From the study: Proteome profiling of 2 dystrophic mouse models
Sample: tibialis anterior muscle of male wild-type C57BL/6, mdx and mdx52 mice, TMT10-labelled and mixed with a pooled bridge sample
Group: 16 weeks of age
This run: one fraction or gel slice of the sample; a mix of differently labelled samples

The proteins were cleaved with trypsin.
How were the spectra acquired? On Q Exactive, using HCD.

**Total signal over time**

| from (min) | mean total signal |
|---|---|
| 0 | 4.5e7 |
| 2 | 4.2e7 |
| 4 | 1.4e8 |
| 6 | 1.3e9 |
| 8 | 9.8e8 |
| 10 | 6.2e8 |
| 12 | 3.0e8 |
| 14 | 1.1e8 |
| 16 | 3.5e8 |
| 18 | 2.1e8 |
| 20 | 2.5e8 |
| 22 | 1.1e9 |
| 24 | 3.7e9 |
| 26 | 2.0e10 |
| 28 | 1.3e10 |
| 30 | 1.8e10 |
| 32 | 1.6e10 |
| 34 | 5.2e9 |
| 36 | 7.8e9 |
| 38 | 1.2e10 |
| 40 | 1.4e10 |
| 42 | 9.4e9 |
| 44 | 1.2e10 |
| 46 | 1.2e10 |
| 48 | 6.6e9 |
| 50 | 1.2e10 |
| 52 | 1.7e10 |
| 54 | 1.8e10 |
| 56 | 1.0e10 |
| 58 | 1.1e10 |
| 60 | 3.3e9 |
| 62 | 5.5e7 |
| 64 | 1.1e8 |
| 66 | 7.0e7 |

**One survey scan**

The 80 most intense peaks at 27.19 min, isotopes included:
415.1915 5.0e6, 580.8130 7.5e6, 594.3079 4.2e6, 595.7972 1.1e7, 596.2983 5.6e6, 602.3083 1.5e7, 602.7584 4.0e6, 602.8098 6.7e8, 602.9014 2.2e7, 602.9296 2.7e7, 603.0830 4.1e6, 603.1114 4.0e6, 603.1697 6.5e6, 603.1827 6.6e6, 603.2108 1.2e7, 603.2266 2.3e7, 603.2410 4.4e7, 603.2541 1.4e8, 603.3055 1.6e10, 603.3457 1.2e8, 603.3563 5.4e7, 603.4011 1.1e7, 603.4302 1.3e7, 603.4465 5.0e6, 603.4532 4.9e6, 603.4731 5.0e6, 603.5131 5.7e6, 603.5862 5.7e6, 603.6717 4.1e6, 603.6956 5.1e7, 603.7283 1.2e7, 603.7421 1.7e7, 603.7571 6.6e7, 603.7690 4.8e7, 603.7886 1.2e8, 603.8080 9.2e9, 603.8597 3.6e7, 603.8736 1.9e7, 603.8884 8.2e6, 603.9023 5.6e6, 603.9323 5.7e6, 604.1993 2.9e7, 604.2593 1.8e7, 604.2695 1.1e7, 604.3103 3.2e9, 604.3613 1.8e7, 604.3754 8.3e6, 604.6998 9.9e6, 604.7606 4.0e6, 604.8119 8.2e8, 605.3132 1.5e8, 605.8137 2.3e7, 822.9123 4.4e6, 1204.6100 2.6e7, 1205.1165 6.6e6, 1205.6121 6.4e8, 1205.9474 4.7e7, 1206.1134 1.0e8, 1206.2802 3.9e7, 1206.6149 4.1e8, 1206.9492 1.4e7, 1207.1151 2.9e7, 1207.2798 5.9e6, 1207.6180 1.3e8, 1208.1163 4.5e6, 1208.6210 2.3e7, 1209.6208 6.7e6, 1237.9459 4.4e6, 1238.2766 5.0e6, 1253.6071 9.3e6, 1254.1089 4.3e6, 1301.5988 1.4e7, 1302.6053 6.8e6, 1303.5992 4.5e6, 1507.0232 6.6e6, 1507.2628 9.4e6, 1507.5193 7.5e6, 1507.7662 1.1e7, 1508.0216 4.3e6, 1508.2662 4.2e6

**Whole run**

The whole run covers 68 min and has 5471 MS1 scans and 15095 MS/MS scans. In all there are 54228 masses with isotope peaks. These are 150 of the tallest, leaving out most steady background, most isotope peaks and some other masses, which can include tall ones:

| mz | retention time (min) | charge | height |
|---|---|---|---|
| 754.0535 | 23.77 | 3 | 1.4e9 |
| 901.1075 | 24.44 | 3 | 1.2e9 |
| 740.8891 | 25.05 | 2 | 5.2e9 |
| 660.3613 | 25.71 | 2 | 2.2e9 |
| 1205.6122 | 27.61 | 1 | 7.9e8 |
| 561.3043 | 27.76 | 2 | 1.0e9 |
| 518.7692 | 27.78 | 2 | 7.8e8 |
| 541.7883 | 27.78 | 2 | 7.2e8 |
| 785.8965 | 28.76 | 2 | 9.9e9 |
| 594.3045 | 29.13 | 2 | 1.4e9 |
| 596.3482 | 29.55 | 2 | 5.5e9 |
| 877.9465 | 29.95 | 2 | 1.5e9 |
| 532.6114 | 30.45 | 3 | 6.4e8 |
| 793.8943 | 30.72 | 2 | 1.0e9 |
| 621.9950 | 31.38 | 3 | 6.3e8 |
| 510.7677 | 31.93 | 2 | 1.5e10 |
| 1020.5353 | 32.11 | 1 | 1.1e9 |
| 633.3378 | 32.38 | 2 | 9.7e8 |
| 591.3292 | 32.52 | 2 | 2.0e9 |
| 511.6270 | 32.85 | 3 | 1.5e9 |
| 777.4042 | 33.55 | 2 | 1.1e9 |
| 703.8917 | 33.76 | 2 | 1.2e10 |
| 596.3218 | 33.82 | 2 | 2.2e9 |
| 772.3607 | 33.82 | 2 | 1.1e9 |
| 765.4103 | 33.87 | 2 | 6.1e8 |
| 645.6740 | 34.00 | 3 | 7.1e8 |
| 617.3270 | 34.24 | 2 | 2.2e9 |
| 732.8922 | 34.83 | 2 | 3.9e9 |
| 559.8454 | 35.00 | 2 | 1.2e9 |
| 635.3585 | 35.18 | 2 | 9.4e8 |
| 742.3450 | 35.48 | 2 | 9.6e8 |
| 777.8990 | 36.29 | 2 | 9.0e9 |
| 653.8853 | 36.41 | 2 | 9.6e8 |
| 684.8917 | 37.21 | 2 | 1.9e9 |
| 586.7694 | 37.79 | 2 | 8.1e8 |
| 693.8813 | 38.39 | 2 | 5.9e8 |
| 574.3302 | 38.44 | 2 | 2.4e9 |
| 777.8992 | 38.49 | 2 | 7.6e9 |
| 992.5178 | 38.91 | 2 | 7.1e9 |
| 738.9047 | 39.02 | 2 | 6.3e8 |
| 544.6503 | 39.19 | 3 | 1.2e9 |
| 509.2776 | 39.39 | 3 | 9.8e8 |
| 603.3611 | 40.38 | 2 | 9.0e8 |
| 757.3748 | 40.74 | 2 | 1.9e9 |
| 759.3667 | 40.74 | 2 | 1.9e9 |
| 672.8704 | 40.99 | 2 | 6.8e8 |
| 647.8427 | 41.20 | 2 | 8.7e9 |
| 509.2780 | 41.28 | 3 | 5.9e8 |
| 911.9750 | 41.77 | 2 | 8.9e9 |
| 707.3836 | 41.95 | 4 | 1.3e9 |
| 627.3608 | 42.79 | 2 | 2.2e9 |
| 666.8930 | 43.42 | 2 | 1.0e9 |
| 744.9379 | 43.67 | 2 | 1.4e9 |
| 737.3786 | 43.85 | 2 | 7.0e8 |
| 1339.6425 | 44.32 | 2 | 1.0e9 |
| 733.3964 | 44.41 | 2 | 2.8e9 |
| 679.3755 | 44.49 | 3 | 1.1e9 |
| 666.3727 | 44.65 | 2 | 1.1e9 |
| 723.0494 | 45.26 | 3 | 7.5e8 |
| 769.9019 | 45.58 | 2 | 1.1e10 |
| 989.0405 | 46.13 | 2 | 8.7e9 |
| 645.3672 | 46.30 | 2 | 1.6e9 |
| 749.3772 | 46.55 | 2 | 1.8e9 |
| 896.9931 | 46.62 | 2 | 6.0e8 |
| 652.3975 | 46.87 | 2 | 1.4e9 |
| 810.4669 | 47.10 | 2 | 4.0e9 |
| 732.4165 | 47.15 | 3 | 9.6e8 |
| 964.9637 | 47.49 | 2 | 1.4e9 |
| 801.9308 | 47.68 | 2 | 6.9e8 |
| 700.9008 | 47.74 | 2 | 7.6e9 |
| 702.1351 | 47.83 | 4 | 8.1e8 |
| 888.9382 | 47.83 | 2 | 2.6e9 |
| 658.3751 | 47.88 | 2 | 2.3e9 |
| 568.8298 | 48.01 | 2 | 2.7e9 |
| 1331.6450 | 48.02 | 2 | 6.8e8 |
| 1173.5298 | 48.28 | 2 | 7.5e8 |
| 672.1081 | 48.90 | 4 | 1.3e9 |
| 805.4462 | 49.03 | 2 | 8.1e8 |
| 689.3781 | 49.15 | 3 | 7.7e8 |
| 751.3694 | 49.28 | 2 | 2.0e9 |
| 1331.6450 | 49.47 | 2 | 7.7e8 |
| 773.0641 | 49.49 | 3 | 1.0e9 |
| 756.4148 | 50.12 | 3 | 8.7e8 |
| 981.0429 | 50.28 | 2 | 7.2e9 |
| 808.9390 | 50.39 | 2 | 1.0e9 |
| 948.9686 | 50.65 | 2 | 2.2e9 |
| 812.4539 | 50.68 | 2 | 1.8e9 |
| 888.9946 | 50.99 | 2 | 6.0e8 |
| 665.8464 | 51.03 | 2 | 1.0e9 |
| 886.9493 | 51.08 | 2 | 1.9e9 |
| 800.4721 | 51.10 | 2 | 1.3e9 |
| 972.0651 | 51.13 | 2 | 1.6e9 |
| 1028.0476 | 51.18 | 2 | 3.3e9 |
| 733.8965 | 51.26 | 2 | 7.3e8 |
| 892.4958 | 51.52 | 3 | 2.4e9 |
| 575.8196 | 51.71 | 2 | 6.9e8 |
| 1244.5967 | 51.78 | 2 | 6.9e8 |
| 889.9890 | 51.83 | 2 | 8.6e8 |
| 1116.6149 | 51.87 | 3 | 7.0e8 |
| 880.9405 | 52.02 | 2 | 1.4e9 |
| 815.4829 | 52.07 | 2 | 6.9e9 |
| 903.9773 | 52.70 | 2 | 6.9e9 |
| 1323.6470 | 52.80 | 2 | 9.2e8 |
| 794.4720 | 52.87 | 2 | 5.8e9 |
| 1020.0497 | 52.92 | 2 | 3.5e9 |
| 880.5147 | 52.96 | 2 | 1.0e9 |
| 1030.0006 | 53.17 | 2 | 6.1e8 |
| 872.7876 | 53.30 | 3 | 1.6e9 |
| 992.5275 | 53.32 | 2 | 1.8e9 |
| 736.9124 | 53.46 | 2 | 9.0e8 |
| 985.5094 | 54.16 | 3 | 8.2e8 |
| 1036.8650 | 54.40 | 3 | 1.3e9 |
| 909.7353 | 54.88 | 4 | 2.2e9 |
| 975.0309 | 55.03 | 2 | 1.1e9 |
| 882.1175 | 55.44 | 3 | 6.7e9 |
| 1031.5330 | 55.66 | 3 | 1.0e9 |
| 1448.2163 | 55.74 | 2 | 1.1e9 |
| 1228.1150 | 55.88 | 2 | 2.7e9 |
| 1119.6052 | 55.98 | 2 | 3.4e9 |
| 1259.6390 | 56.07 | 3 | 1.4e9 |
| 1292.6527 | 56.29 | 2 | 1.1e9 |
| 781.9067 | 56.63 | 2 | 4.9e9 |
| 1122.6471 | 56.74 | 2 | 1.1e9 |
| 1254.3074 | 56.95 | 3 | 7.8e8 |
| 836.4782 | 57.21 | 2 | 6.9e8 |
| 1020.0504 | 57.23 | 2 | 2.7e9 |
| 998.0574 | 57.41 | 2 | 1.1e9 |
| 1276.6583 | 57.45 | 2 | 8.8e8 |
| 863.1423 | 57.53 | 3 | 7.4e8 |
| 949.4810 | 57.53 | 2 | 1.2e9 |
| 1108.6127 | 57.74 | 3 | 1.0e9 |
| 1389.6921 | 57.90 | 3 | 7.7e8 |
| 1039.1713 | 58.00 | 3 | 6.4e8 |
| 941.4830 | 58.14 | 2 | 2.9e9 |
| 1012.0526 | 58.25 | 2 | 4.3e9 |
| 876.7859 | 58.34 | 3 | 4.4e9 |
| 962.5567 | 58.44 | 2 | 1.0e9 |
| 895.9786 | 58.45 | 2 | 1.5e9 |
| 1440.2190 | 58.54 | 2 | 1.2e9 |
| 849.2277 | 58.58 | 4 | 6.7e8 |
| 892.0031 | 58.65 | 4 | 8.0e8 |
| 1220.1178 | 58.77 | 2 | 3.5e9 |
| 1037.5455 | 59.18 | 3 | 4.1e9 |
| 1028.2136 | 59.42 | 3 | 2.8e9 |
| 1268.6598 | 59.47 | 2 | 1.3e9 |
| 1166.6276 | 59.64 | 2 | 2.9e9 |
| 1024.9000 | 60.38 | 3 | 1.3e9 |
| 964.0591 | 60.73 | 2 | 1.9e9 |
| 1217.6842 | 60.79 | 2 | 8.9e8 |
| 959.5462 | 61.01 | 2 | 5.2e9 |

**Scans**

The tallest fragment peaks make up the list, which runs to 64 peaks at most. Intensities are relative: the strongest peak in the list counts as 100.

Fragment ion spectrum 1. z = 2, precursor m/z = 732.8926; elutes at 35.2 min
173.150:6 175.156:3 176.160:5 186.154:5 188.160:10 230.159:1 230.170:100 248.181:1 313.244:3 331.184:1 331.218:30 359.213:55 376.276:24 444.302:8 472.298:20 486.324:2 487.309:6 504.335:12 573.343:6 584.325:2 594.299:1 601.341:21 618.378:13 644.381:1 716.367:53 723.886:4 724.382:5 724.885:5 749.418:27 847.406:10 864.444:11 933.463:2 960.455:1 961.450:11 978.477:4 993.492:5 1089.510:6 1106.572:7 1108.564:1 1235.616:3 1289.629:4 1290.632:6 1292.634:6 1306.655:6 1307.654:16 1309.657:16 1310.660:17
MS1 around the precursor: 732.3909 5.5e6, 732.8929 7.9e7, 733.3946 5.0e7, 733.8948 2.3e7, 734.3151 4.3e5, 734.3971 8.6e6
Peptide call: [TMT6plex]-ELEDMNQK[TMT6plex]
ID confidence: 99%
Protein: Troponin I, fast skeletal muscle (Tnni2, P13412)
Ion assignments:
mz,ion
230.170,intact tag
359.213,b1+
716.367,b4+
331.218,a1+
749.418,y4+
376.276,y1+
601.341,b3+
472.298,b2+
618.378,y3+
504.335,y2+
864.444,y5+
961.450,b6+
847.406,b5+
444.302,a2+
1106.572,y7+
573.343,a3+
487.309,y2-NH3+
1089.510,b7+
993.492,y6+
724.885,precursor-NH3++ isotope
724.382,precursor-NH3++
723.886,precursor-H2O++
486.324,y2-H2O+

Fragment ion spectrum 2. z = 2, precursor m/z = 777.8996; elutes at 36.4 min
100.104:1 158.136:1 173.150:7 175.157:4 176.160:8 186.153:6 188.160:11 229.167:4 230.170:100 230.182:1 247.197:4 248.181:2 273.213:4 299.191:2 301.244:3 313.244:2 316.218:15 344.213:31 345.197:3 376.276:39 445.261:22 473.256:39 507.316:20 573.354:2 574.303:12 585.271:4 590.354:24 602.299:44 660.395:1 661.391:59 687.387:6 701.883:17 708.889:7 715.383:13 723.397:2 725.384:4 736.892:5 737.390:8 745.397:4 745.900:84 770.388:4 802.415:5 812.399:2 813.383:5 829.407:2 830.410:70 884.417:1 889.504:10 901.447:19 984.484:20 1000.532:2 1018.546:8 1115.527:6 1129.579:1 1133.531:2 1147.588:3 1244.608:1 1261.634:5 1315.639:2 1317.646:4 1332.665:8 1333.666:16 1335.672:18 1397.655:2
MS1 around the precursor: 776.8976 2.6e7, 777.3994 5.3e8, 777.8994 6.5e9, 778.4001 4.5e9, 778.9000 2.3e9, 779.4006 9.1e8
Peptide call: [TMT6plex]-NEELDAM[Oxidation]MK[TMT6plex]
ID confidence: 99%
Protein: Myosin regulatory light chain 11 (Myl11, P97457)
Ion assignments:
mz,ion
230.170,intact tag
745.900,precursor-CH4SO++
830.410,b5+
661.391,y4-CH4SO+
602.299,b3+
376.276,y1+
473.256,b2+
344.213,b1+
590.354,y3-CH4SO+
445.261,a2+
507.316,y2+
984.484,b7-CH4SO+
901.447,b6+
316.218,a1+
715.383,b4+
574.303,a3+
889.504,y6-CH4SO+
1018.546,y7-CH4SO+
1115.527,b8-CH4SO+
687.387,a4+
802.415,a5+
813.383,b5-NH3+
585.271,b3-NH3+
725.384,y4+
1147.588,y8-CH4SO+
812.399,b5-H2O+
884.417,b6-NH3+

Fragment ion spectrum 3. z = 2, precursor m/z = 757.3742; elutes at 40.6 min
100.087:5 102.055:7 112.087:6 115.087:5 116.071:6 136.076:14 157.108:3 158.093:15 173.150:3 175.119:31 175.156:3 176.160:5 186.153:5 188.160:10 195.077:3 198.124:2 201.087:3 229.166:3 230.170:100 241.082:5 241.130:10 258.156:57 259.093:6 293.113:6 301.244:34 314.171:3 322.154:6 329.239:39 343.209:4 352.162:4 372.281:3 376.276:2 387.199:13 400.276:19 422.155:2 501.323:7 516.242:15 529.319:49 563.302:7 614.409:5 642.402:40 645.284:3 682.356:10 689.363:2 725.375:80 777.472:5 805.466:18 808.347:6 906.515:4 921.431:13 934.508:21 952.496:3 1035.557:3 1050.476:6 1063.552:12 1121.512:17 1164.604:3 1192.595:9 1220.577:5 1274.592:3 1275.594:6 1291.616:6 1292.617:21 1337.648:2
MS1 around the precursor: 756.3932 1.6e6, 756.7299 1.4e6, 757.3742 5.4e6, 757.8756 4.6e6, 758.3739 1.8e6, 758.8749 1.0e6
Peptide call: [TMT6plex]-VAELYEEEM[Oxidation]R
ID confidence: 99%
Protein: Desmin (Des, P31001)
Ion assignments:
mz,ion
230.170,intact tag
725.375,precursor-CH4SO++
258.156,y2-CH4SO+
529.319,b3+
642.402,b4+
329.239,b1+
301.244,a1+
175.119,y1+
934.508,b6+
400.276,b2+
805.466,b5+
1121.512,y9-CH4SO+
158.093,y1-NH3+
516.242,y4-CH4SO+
136.076,Imm-Y
921.431,y7-CH4SO+
387.199,y3-CH4SO+
1063.552,b7+
1192.595,b8+
501.323,a3+
102.055,Imm-E
112.087,Imm-R-NH3
322.154,y2+
808.347,y6-CH4SO+
1050.476,y8-CH4SO+
614.409,a4+
777.472,a5+
906.515,a6+
1164.604,a8+
645.284,y5-CH4SO+
314.171,AEL internal
372.281,a2+
157.108,y1-H2O+
1035.557,a7+
422.155,YEE internal

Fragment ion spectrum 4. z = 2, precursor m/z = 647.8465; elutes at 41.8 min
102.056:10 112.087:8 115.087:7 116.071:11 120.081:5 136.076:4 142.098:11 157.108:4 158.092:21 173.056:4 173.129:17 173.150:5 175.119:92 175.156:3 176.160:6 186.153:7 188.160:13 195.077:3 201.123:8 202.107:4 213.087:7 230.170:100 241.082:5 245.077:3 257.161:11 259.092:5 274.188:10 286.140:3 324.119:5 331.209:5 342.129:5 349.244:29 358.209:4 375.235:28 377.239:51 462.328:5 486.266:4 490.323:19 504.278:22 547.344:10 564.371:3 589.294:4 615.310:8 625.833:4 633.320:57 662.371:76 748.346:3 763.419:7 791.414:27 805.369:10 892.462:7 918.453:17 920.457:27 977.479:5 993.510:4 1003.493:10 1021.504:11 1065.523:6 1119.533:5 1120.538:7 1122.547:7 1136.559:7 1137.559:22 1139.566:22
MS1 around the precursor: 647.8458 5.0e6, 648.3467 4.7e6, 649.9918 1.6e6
Peptide call: [TMT6plex]-FLGDEETVR
ID confidence: 99%
Protein: Phosphoglycerate mutase 2 (Pgam2, O70250) (or a close relative)
Ion assignments:
mz,ion
230.170,intact tag
175.119,y1+
662.371,b4+
633.320,y5+
377.239,b1+
349.244,a1+
375.235,y3+
920.457,b6+
791.414,b5+
504.278,y4+
158.092,y1-NH3+
490.323,b2+
173.129,TV-CO internal
918.453,y8+
1021.504,b7+
257.161,y2-NH3+
1003.493,b7-H2O+
102.056,Imm-E
274.188,y2+
547.344,b3+
805.369,y7+
201.123,TV internal
112.087,Imm-R-NH3
615.310,y5-H2O+
892.462,a6+
763.419,a5+
462.328,a2+
259.092,EE internal
241.082,EE-H2O internal
120.081,Imm-F
993.510,a7+
358.209,y3-NH3+
486.266,y4-H2O+
157.108,y1-H2O+
173.056,GD internal
245.077,DE internal
748.346,y6+
286.140,LGD internal

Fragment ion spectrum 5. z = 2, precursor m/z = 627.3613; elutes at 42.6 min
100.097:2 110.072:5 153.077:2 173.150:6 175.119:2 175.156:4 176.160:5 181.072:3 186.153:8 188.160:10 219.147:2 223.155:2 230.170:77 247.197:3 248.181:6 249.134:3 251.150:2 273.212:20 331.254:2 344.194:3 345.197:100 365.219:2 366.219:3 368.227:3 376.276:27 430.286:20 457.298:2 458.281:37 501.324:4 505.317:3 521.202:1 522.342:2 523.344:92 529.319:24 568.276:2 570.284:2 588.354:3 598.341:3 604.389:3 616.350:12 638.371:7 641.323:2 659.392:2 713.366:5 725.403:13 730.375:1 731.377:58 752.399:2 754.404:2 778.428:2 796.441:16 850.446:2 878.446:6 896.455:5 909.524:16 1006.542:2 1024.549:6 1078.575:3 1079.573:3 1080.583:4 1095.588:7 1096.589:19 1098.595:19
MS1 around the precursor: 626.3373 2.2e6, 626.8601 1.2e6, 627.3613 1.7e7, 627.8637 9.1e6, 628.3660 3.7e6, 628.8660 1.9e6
Peptide call: [TMT6plex]-DIASDFK[TMT6plex]
ID confidence: 99%
Protein: Nebulin (Neb, A0A571BF58)
Ion assignments:
mz,ion
345.197,b1+
523.344,y2+
230.170,intact tag
731.377,b5+
458.281,b2+
376.276,y1+
529.319,b3+
430.286,a2+
909.524,y6+
796.441,y5+
725.403,y4+
616.350,b4+
638.371,y3+
878.446,b6+
713.366,b5-H2O+
501.324,a3+
588.354,a4+
598.341,b4-H2O+
850.446,a6+
778.428,y5-H2O+

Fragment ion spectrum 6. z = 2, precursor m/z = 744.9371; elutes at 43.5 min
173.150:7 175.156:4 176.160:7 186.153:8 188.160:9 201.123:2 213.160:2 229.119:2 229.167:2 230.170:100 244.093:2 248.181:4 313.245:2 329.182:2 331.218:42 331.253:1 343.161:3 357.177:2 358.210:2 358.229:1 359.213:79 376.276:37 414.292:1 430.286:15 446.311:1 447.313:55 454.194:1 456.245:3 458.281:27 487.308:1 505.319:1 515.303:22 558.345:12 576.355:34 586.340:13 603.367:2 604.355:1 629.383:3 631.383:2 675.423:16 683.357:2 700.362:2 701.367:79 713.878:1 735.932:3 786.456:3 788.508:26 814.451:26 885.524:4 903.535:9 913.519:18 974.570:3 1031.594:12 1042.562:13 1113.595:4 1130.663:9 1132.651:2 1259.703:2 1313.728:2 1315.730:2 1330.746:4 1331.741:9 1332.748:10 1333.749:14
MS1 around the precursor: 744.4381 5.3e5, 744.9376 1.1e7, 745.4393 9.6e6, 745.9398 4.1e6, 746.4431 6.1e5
Peptide call: [TMT6plex]-EVGADLVEAK[TMT6plex]
ID confidence: 99%
Protein: AMP deaminase 1 (Ampd1, Q3V1D3)
Ion assignments:
mz,ion
230.170,intact tag
359.213,b1+
701.367,b5+
447.313,y2+
331.218,a1+
376.276,y1+
576.355,y3+
458.281,b2+
788.508,y5+
814.451,b6+
515.303,b3+
913.519,b7+
675.423,y4+
430.286,a2+
586.340,b4+
1042.562,b8+
1031.594,y8+
558.345,y3-H2O+
903.535,y6+
1130.663,y9+
1113.595,b9+
885.524,y6-H2O+
735.932,precursor-H2O++
343.161,VGAD internal
786.456,a6+
974.570,y7+
244.093,GAD internal
357.177,GADL internal
229.119,DL internal
201.123,DL-CO internal
683.357,b5-H2O+
213.160,LV internal
487.308,a3+

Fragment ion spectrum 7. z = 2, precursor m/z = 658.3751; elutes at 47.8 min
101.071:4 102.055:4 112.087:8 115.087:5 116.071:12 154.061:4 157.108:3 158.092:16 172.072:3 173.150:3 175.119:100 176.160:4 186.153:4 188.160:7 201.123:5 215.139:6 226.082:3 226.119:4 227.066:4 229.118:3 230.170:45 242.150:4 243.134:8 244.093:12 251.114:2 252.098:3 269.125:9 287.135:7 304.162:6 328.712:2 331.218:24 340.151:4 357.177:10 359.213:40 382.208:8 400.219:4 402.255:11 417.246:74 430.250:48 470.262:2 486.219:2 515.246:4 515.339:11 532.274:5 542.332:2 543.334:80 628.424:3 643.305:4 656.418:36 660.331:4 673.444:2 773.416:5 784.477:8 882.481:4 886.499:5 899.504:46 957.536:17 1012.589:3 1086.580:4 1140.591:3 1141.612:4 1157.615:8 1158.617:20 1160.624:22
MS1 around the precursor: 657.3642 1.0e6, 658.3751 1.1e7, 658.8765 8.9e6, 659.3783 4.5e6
Peptide call: [TMT6plex]-EALIQDLER
ID confidence: 99%
Protein: Myotilin (Myot, Q9JIF9)
Ion assignments:
mz,ion
175.119,y1+
543.334,b3+
417.246,y3+
430.250,b2+
899.504,b6+
230.170,intact tag
359.213,b1+
656.418,b4+
331.218,a1+
957.536,y8+
158.092,y1-NH3+
244.093,QD internal
402.255,a2+
515.339,a3+
357.177,IQD internal
112.087,Imm-R-NH3
243.134,LE internal
784.477,b5+
287.135,y2-NH3+
215.139,LE-CO internal
304.162,y2+
886.499,y7+
201.123,DL-CO internal
532.274,y4+
773.416,y6+
400.219,y3-NH3+
882.481,b6-NH3+
242.150,IQ internal
515.246,y4-NH3+
660.331,y5+
643.305,y5-NH3+
101.071,Imm-Q
102.055,Imm-E
628.424,a4+
157.108,y1-H2O+
229.118,DL internal
1012.589,b7+
470.262,y8-H2O++
486.219,QDLE internal

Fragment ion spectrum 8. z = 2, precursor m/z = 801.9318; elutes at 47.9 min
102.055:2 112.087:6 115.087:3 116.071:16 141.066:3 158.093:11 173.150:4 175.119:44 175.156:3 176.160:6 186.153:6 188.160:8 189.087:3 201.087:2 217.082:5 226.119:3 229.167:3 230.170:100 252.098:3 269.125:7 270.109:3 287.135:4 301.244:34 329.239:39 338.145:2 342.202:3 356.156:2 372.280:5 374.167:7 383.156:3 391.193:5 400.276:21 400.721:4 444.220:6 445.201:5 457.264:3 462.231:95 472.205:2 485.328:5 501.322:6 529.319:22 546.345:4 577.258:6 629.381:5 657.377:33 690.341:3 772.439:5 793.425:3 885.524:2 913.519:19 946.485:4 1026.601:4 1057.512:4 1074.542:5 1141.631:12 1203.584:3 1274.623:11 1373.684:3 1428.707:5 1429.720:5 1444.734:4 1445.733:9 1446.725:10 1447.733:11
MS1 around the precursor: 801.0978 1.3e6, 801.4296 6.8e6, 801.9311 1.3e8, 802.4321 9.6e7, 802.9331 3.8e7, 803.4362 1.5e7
Peptide call: [TMT6plex]-IAEQELLDASER
ID confidence: 90%
Protein: Myosin-1 (Myh1, Q5SX40) (or a close relative)
Ion assignments:
mz,ion
230.170,intact tag
462.231,y4+
175.119,y1+
913.519,b6+
1141.631,b8+
158.093,y1-NH3+
374.167,y3-NH3+
444.220,y4-H2O+
577.258,y5+
112.087,Imm-R-NH3
445.201,y4-NH3+
391.193,y3+
1026.601,b7+
287.135,y2-NH3+
342.202,LLD internal
690.341,y6+
793.425,precursor-NH3++
885.524,a6+
102.055,Imm-E

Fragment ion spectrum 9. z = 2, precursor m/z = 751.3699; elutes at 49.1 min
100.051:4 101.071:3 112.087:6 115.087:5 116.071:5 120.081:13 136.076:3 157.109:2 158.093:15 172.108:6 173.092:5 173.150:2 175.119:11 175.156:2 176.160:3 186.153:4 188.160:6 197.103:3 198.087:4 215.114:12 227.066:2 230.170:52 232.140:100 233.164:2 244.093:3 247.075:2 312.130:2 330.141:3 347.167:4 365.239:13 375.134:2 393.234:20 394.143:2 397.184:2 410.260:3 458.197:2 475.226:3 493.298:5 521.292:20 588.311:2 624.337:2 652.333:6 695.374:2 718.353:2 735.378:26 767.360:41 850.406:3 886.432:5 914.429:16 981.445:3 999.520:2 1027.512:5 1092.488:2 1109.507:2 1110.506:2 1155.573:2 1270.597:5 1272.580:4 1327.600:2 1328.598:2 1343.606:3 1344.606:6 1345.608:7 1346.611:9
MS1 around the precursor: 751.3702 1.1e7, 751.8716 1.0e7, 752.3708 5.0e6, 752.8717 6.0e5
Peptide call: [TMT6plex]-YQMDFLQDGR
ID confidence: 99%
Protein: Titin (Ttn, A2ASS6)
Ion assignments:
mz,ion
232.140,y2+
230.170,intact tag
767.360,b4+
735.378,y6+
393.234,b1+
521.292,b2+
914.429,b5+
158.093,y1-NH3+
365.239,a1+
120.081,Imm-F
215.114,y2-NH3+
175.119,y1+
652.333,b3+
112.087,Imm-R-NH3
1027.512,b6+
1270.597,b8+
886.432,a5+
493.298,a2+
347.167,y3+
850.406,y7+
244.093,QD internal
330.141,y3-NH3+
101.071,Imm-Q
981.445,y8+
475.226,y4+
136.076,Imm-Y
588.311,y5+
999.520,a6+
157.109,y1-H2O+
1092.488,y9-NH3+
624.337,a3+
247.075,MD internal
1155.573,b7+
458.197,y4-NH3+
394.143,MDF internal
1110.506,y9+ isotope
718.353,y6-NH3+
375.134,QMD internal
1109.507,y9+

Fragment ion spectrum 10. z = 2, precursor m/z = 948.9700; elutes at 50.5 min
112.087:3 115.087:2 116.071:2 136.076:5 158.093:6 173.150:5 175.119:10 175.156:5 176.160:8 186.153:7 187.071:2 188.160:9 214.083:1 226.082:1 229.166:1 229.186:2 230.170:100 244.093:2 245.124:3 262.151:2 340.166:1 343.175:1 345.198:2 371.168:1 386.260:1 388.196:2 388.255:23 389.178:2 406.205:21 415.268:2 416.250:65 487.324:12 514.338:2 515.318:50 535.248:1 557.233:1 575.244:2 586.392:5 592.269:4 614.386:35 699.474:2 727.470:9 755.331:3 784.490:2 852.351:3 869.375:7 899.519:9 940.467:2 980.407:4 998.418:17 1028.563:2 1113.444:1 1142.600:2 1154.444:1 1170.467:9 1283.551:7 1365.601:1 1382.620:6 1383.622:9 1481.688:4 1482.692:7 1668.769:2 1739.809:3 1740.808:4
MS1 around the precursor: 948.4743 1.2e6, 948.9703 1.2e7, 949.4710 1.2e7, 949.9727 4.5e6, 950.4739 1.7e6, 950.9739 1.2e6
Peptide call: [TMT6plex]-WVVIGDENYGEGSSR
ID confidence: 99%
Protein: Aconitate hydratase, mitochondrial (Aco2, Q99KI0)
Ion assignments:
mz,ion
230.170,intact tag
416.250,b1+
515.318,b2+
614.386,b3+
388.255,a1+
406.205,y4+
998.418,y9+
487.324,a2+
175.119,y1+
1383.622,y13+ isotope
1170.467,y11+
727.470,b4+
899.519,b6+
1482.692,y14+ isotope
869.375,y8+
1283.551,y12+
158.093,y1-NH3+
1382.620,y13+
136.076,Imm-Y
586.392,a3+
1481.688,y14+
592.269,y6+
980.407,y9-H2O+
245.124,y2-NH3+
112.087,Imm-R-NH3
755.331,y7+
852.351,y8-NH3+
244.093,EN internal
784.490,b5+
1142.600,b8+
262.151,y2+
1028.563,b7+
389.178,y4-NH3+
575.244,y6-NH3+
187.071,GE internal
699.474,a4+
388.196,y4-H2O+
1113.444,y10+
1365.601,y13-NH3+
535.248,y5+
226.082,EN-H2O internal

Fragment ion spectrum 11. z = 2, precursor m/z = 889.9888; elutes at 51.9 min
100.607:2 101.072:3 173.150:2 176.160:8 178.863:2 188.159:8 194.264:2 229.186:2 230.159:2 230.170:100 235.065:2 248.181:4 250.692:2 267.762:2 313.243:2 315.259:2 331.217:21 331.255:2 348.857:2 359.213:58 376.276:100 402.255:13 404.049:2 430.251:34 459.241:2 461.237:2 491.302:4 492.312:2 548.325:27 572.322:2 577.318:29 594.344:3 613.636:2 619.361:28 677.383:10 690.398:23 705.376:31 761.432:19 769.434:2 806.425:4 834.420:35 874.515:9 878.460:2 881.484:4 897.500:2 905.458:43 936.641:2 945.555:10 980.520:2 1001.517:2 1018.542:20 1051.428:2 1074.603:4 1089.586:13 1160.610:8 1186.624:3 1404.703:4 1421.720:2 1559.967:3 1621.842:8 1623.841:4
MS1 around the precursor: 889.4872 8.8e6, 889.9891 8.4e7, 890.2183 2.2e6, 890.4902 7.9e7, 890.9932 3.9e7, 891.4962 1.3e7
Peptide call: [TMT6plex]-EAFQEALAAAGDK[TMT6plex]
ID confidence: 99%
Protein: Thioredoxin (Txn, P10639)
Ion assignments:
mz,ion
230.170,intact tag
376.276,y1+
359.213,b1+
905.458,b6+
834.420,b5+
430.251,b2+
705.376,b4+
577.318,b3+
619.361,y4+
548.325,y3+
690.398,y5+
331.217,a1+
1018.542,b7+
761.432,y6+
1089.586,b8+
402.255,a2+
945.555,y8+
677.383,a4+
874.515,y7+
1160.610,b9+
491.302,y2+
806.425,a5+
1074.603,y9+
101.072,Imm-Q
1001.517,b7-NH3+

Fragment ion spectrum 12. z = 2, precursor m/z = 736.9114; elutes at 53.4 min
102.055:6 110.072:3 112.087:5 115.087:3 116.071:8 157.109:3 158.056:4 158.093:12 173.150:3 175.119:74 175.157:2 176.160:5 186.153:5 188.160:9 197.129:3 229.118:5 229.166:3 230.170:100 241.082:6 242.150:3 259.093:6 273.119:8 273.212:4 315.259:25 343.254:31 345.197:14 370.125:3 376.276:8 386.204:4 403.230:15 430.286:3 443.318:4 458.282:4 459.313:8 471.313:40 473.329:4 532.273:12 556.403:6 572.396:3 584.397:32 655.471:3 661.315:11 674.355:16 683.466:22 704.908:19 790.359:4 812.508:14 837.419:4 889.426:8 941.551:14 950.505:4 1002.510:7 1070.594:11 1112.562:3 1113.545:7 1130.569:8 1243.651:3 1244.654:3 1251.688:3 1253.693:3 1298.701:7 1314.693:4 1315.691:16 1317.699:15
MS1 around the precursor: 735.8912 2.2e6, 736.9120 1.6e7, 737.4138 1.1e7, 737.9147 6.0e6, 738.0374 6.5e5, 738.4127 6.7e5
Peptide call: [TMT6plex]-IQLVEEELDR
ID confidence: 99%
Protein: Tropomyosin alpha-1 chain (Tpm1, P58771) (or a close relative)
Ion assignments:
mz,ion
230.170,intact tag
175.119,y1+
471.313,b2+
584.397,b3+
343.254,b1+
315.259,a1+
683.466,b4+
403.230,y3+
941.551,b6+
812.508,b5+
532.273,y4+
158.093,y1-NH3+
661.315,y5+
1070.594,b7+
273.119,y2-NH3+
1130.569,y9+
889.426,y7+
1113.545,y9-NH3+
1002.510,y8+
1298.701,b9+
556.403,a3+
259.093,EE internal
241.082,EE-H2O internal
102.055,Imm-E
112.087,Imm-R-NH3
229.118,VE internal
443.318,a2+
790.359,y6+
386.204,y3-NH3+
242.150,QL internal
157.109,y1-H2O+
1112.562,y9-H2O+
655.471,a4+

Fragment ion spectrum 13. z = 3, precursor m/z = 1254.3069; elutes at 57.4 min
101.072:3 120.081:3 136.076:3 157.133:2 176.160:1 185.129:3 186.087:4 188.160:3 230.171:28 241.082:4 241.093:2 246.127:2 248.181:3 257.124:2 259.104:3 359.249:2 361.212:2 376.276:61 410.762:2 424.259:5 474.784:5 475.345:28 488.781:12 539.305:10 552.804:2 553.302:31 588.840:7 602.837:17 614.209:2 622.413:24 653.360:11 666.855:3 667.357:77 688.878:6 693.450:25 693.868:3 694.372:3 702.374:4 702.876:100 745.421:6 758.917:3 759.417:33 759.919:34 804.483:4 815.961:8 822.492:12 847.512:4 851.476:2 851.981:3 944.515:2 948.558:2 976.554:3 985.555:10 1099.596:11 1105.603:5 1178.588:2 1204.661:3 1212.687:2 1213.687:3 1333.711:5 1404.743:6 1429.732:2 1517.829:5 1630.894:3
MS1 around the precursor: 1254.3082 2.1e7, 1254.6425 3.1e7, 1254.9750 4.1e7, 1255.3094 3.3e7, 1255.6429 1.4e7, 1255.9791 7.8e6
Peptide call: [TMT6plex]-MK[TMT6plex]EEEVEALLAGQEDSNGC[Carbamidomethyl]INYEAFVK[TMT6plex]
ID confidence: 99%
Protein: Myosin light chain 1/3, skeletal muscle isoform (Myl1, P05977)
Ion assignments:
mz,ion
702.876,b8++
667.357,b7++
376.276,y1+
759.919,b9++ isotope
759.417,b9++
553.302,b5++
475.345,y2+
230.171,intact tag
693.450,y4+
622.413,y3+
602.837,b6++
822.492,y5+
488.781,b4++
1099.596,y7+
985.555,y6+
815.961,b10++
1404.743,b8+
1517.829,b9+
424.259,b3++
1333.711,b7+
1105.603,b5+
847.512,b3+
186.087,GQ internal
804.483,y5-H2O+
976.554,b4+
185.129,AL internal
694.372,b8-H2O++ isotope
851.981,b11++ isotope
1213.687,y8+ isotope
259.104,SNG internal
1204.661,b6+
693.868,b8-H2O++
101.072,Imm-Q
120.081,Imm-F
136.076,Imm-Y
241.093,SNG-H2O internal
359.249,y1-NH3+
851.476,b11++
257.124,AGQ internal
1429.732,y10+
1212.687,y8+
361.212,b1+
157.133,AL-CO internal
948.558,a4+

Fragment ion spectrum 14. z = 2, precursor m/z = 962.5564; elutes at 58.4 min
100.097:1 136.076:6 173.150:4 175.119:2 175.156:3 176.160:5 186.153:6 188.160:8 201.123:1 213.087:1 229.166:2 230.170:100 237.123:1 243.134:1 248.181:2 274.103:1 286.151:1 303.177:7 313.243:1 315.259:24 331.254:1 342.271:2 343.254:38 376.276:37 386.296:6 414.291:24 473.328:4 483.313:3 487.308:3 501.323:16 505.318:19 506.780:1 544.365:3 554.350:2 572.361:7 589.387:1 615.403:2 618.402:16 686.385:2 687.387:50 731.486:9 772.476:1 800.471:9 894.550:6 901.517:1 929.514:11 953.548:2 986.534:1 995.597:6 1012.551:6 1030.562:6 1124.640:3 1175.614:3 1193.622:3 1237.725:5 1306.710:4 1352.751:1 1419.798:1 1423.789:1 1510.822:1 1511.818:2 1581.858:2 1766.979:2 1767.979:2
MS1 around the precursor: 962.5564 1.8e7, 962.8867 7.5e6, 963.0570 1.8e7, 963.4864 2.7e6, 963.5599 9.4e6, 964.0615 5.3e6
Peptide call: [TMT6plex]-LASADIETYLLEK[TMT6plex]
ID confidence: 99%
Protein: Myosin-4 (Myh4, Q5SX39) (or a close relative)
Ion assignments:
mz,ion
230.170,intact tag
687.387,b5+
343.254,b1+
376.276,y1+
315.259,a1+
414.291,b2+
505.318,y2+
618.402,y3+
501.323,b3+
929.514,b7+
800.471,b6+
731.486,y4+
572.361,b4+
136.076,Imm-Y
386.296,a2+
995.597,y6+
894.550,y5+
1030.562,b8+
1012.551,b8-H2O+
1237.725,y8+
473.328,a3+
1306.710,b10+
1175.614,b9-H2O+
1193.622,b9+
1124.640,y7+
544.365,a4+
487.308,y2-H2O+
483.313,b3-H2O+
554.350,b4-H2O+
1581.858,y12+
1511.818,y11+ isotope
953.548,precursor-H2O++
1352.751,y9+
274.103,SAD internal
243.134,IE internal
772.476,a6+
1510.822,y11+
901.517,a7+
1419.798,b11+
1423.789,y10+

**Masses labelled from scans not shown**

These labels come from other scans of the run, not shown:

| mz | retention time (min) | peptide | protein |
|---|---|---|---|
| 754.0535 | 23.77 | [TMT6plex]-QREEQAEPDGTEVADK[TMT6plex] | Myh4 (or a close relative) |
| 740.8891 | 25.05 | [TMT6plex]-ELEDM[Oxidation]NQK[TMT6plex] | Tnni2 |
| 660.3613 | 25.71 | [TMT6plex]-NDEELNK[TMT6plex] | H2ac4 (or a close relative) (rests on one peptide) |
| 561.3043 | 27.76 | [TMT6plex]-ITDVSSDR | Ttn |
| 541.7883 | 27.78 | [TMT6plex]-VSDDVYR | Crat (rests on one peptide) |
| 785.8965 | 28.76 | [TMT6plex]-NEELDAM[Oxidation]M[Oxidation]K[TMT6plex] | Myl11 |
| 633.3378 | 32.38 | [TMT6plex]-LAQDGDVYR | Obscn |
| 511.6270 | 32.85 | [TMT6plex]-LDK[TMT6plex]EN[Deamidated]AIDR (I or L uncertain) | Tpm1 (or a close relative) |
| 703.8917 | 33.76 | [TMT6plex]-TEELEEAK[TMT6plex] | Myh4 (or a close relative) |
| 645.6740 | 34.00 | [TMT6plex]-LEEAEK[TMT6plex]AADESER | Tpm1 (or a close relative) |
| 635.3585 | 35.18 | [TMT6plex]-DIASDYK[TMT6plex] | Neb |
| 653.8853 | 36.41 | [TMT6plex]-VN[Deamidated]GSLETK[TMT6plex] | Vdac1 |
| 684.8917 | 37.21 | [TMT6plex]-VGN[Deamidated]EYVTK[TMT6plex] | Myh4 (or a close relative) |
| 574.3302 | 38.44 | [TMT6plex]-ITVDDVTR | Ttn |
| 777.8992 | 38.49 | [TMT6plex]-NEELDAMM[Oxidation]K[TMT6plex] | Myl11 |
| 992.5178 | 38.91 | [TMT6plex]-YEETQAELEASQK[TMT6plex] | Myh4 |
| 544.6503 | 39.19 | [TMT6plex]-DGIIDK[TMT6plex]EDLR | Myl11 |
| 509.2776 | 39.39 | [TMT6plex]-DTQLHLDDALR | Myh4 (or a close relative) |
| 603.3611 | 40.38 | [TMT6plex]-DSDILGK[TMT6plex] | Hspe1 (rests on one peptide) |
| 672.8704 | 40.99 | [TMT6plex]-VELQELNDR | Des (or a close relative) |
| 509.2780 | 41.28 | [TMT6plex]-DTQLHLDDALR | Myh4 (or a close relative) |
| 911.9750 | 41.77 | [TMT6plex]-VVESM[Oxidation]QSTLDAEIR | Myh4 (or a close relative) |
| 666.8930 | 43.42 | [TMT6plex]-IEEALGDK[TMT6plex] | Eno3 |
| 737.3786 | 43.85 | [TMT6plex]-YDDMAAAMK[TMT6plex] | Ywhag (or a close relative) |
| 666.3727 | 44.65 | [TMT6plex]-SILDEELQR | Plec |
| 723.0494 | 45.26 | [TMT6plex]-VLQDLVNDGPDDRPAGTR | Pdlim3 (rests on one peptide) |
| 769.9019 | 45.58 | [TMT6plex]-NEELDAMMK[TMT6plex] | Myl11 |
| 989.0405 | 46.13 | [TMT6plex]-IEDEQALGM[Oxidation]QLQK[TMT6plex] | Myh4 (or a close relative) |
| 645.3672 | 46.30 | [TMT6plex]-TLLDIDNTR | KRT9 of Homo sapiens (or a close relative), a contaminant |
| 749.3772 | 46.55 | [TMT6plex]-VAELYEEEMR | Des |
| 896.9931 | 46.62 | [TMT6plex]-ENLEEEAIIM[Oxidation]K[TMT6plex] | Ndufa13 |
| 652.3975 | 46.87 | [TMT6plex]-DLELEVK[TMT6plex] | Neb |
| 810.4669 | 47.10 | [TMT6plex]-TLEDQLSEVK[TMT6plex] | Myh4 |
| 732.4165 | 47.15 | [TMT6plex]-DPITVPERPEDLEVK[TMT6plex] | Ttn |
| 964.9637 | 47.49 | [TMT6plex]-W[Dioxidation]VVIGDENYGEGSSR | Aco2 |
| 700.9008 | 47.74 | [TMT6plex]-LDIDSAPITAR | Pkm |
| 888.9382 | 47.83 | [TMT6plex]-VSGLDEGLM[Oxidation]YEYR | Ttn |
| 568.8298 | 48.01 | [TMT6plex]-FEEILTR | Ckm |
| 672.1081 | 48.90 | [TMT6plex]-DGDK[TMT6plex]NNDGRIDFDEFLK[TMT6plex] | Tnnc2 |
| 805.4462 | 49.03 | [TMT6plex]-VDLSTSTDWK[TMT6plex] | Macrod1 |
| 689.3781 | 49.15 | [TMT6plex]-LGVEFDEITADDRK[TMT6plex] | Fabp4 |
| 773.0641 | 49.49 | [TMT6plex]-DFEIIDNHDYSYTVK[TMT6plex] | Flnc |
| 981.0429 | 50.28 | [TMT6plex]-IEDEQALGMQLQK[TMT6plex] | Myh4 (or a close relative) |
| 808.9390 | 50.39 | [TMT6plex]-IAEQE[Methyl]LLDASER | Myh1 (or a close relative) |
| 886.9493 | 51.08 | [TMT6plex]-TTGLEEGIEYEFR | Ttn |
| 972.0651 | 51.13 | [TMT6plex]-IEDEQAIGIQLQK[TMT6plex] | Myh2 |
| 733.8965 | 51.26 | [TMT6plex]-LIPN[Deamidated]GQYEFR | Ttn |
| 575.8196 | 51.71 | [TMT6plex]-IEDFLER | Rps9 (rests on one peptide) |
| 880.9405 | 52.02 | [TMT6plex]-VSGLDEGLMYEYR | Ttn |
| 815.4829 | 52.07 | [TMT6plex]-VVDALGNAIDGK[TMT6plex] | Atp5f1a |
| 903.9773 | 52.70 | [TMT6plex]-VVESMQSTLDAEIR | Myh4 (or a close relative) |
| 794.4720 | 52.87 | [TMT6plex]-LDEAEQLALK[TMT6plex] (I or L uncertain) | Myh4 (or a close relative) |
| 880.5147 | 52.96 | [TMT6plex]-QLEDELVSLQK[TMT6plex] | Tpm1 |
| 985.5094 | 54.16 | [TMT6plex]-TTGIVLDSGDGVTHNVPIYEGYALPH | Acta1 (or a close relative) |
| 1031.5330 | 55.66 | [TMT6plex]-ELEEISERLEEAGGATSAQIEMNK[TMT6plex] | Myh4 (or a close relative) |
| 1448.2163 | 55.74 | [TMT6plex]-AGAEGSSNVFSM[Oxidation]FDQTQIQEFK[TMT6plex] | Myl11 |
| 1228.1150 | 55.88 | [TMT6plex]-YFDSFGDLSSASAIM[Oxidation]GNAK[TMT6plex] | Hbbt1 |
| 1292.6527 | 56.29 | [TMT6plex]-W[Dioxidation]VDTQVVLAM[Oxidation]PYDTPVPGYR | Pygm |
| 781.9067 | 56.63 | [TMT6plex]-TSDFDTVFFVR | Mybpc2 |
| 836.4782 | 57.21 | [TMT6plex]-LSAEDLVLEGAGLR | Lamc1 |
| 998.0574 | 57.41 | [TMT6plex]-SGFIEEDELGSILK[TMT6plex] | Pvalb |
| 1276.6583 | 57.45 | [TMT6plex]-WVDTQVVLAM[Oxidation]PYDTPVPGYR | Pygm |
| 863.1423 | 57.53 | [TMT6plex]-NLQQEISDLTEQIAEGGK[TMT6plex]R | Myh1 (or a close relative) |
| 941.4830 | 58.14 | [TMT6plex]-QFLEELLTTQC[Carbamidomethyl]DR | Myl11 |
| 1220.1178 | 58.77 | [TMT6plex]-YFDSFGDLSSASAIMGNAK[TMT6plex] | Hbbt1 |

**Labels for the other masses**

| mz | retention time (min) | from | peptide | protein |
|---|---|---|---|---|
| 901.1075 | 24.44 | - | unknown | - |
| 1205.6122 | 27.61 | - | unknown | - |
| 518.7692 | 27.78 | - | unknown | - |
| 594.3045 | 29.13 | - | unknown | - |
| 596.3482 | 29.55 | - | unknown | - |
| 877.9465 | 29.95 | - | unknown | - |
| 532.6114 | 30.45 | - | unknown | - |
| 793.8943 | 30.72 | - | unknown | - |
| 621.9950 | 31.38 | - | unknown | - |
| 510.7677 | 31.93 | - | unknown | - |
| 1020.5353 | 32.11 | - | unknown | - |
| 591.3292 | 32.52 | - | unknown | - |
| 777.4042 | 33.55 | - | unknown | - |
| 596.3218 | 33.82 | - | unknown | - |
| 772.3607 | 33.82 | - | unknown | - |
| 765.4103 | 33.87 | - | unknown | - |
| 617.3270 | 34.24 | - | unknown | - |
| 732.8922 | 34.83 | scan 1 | [TMT6plex]-ELEDMNQK[TMT6plex] | Tnni2 |
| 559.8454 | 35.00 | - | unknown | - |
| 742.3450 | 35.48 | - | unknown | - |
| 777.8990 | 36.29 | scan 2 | [TMT6plex]-NEELDAM[Oxidation]MK[TMT6plex] | Myl11 |
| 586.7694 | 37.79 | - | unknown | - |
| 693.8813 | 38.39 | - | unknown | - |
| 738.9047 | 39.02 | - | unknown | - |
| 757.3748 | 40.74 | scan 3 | [TMT6plex]-VAELYEEEM[Oxidation]R | Des |
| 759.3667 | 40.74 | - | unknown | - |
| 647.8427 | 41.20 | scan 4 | [TMT6plex]-FLGDEETVR | Pgam2 (or a close relative) |
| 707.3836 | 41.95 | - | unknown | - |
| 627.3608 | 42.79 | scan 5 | [TMT6plex]-DIASDFK[TMT6plex] | Neb |
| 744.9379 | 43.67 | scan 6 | [TMT6plex]-EVGADLVEAK[TMT6plex] | Ampd1 |
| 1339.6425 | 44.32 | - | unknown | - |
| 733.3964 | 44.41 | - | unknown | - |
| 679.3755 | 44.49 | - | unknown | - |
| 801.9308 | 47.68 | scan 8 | [TMT6plex]-IAEQELLDASER | Myh1 (or a close relative) |
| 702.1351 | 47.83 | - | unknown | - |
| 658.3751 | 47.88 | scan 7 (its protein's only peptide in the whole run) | [TMT6plex]-EALIQDLER | Myot (rests on one peptide) |
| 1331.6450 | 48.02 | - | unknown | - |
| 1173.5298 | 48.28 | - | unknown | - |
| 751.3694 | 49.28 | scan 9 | [TMT6plex]-YQMDFLQDGR | Ttn |
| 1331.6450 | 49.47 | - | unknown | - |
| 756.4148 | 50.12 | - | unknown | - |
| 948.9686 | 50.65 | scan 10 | [TMT6plex]-WVVIGDENYGEGSSR | Aco2 |
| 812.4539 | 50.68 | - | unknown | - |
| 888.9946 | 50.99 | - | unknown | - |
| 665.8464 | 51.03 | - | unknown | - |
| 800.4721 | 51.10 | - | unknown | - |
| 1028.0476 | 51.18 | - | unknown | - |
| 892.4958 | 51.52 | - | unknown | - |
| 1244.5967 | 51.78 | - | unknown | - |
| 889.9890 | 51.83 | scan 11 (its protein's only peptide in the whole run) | [TMT6plex]-EAFQEALAAAGDK[TMT6plex] | Txn (rests on one peptide) |
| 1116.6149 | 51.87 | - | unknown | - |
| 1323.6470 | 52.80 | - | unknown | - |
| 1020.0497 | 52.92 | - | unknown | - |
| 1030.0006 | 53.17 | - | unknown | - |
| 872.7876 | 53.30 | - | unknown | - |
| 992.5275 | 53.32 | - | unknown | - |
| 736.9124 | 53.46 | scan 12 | [TMT6plex]-IQLVEEELDR | Tpm1 (or a close relative) |
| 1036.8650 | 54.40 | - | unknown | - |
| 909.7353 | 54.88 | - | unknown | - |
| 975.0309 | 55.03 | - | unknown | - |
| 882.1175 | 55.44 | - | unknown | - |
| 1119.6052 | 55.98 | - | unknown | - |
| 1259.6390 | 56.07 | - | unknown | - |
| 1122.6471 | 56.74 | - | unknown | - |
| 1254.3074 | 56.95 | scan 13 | [TMT6plex]-MK[TMT6plex]EEEVEALLAGQEDSNGC[Carbamidomethyl]INYEAFVK[TMT6plex] | Myl1 |
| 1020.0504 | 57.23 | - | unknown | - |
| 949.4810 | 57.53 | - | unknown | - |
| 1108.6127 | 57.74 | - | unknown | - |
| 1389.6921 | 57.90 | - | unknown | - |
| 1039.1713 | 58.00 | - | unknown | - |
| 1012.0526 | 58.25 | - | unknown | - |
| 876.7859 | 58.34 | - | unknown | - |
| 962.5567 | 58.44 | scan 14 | [TMT6plex]-LASADIETYLLEK[TMT6plex] | Myh4 (or a close relative) |
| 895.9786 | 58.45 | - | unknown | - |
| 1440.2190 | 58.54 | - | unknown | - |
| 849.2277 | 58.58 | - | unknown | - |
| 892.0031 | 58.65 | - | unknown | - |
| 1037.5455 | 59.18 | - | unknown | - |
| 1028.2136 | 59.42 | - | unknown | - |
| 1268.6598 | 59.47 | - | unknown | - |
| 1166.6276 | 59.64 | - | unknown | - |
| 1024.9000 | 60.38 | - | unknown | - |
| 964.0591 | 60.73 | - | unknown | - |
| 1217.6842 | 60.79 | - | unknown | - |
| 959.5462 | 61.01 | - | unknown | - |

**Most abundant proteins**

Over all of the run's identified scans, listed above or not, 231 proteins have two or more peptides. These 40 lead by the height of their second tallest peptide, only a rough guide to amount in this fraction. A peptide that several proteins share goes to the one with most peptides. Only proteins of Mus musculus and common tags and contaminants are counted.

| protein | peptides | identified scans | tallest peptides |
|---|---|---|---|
| Myosin-4 (Myh4, Q5SX39) | 92 | 254 | 1.2e10 8.9e9 8.7e9 |
| Actin, alpha skeletal muscle (Acta1, P68134) | 14 | 96 | 1.6e10 5.8e9 3.8e9 |
| Myosin regulatory light chain 11 (Myl11, P97457) | 16 | 68 | 1.1e10 2.9e9 1.2e9 |
| Titin (Ttn, A2ASS6) | 182 | 220 | 2.6e9 2.4e9 2.0e9 |
| Nebulin (Neb, A0A571BF58) | 58 | 73 | 2.2e9 1.4e9 9.4e8 |
| Tropomyosin alpha-1 chain (Tpm1, P58771) | 18 | 25 | 1.5e9 1.0e9 9.0e8 |
| Myosin-1 (Myh1, Q5SX40) | 20 | 35 | 1.0e9 7.4e8 4.4e8 |
| Desmin (Des, P31001) | 8 | 18 | 1.9e9 6.8e8 5.1e7 |
| ATP synthase F(1) complex subunit alpha, mitochondrial (Atp5f1a, Q03265) | 6 | 15 | 6.9e9 5.6e8 1.5e8 |
| Myosin-binding protein C, fast-type (Mybpc2, Q5XKE0) | 17 | 24 | 4.9e9 5.5e8 5.8e7 |
| Plectin (Plec, Q9QXS1) | 20 | 28 | 1.1e9 5.1e8 3.7e8 |
| Troponin I, fast skeletal muscle (Tnni2, P13412) | 4 | 15 | 5.2e9 3.9e8 6.5e6 |
| Filamin-C (Flnc, Q8VHX6) | 5 | 6 | 1.0e9 3.3e8 3.0e8 |
| AMP deaminase 1 (Ampd1, Q3V1D3) | 3 | 6 | 1.4e9 3.0e8 6.9e6 |
| Transitional endoplasmic reticulum ATPase (Vcp, Q01853) | 8 | 11 | 2.9e8 2.8e8 1.8e7 |
| Kelch-like protein 40 (Klhl40, Q9D783) | 2 | 5 | 2.9e8 2.5e8 |
| Myosin light chain 1/3, skeletal muscle isoform (Myl1, P05977) | 6 | 12 | 7.8e8 2.2e8 1.4e7 |
| Collagen alpha-3(VI) chain (Col6a3, E9PWQ3) | 10 | 13 | 3.6e8 2.1e8 5.8e7 |
| Fructose-bisphosphate aldolase A (Aldoa, P05064) | 7 | 12 | 3.5e8 1.8e8 1.2e8 |
| Obscurin (Obscn, A2AAJ9) | 13 | 14 | 9.7e8 1.7e8 6.3e7 |
| Parvalbumin alpha (Pvalb, P32848) | 6 | 10 | 1.1e9 1.7e8 4.4e7 |
| Sarcoplasmic/endoplasmic reticulum calcium ATPase 1 (Atp2a1, Q8R429) | 9 | 10 | 1.5e8 1.4e8 1.4e8 |
| Dolichyl-diphosphooligosaccharide--protein glycosyltransferase subunit 1 (Rpn1, Q91YQ5) | 3 | 3 | 4.6e8 1.4e8 4.8e7 |
| Alpha-actinin-3 (Actn3, O88990) | 16 | 22 | 2.4e8 1.3e8 1.2e8 |
| Creatine kinase M-type (Ckm, P07310) | 11 | 16 | 2.7e9 1.3e8 3.6e7 |
| Troponin T, fast skeletal muscle (Tnnt3, Q9QZ47) | 6 | 11 | 2.3e8 1.3e8 6.4e7 |
| Troponin C, skeletal muscle (Tnnc2, P20801) | 4 | 6 | 1.3e9 1.3e8 3.4e7 |
| Non-selective voltage-gated ion channel VDAC1 (Vdac1, Q60932) | 3 | 4 | 9.6e8 1.2e8 3.4e6 |
| Glyceraldehyde-3-phosphate dehydrogenase (Gapdh, P16858) | 5 | 15 | 2.9e8 1.1e8 7.7e7 |
| Laminin subunit gamma-1 (Lamc1, P02468) | 4 | 5 | 6.9e8 1.1e8 2.2e7 |
| Creatine kinase S-type, mitochondrial (Ckmt2, Q6P8J7) | 3 | 4 | 1.9e8 1.1e8 2.4e7 |
| Translationally-controlled tumor protein (Tpt1, P63028) | 2 | 4 | 2.7e8 1.1e8 |
| Glycogen phosphorylase, muscle form (Pygm, Q9WUB3) | 13 | 24 | 1.1e9 1.0e8 8.9e7 |
| Pyruvate kinase PKM (Pkm, P52480) | 10 | 19 | 7.6e9 1.0e8 5.2e7 |
| Myosin-binding protein C, slow-type (Mybpc1, A0A571BEN1) | 11 | 14 | 1.1e8 1.0e8 7.7e7 |
| Elongation factor 2 (Eef2, P58252) | 5 | 7 | 1.2e8 9.1e7 1.3e7 |
| Keratin, type I cytoskeletal 9 (KRT9, P35527, Homo sapiens), a common contaminant | 4 | 6 | 1.6e9 9.1e7 4.9e6 |
| Sarcalumenin (Srl, Q7TQ48) | 5 | 7 | 1.3e8 9.0e7 4.6e7 |
| Beta-enolase (Eno3, P21550) | 10 | 12 | 1.0e9 8.3e7 4.4e7 |
| UTP--glucose-1-phosphate uridylyltransferase (Ugp2, Q91ZJ5) | 2 | 2 | 1.6e8 8.2e7 |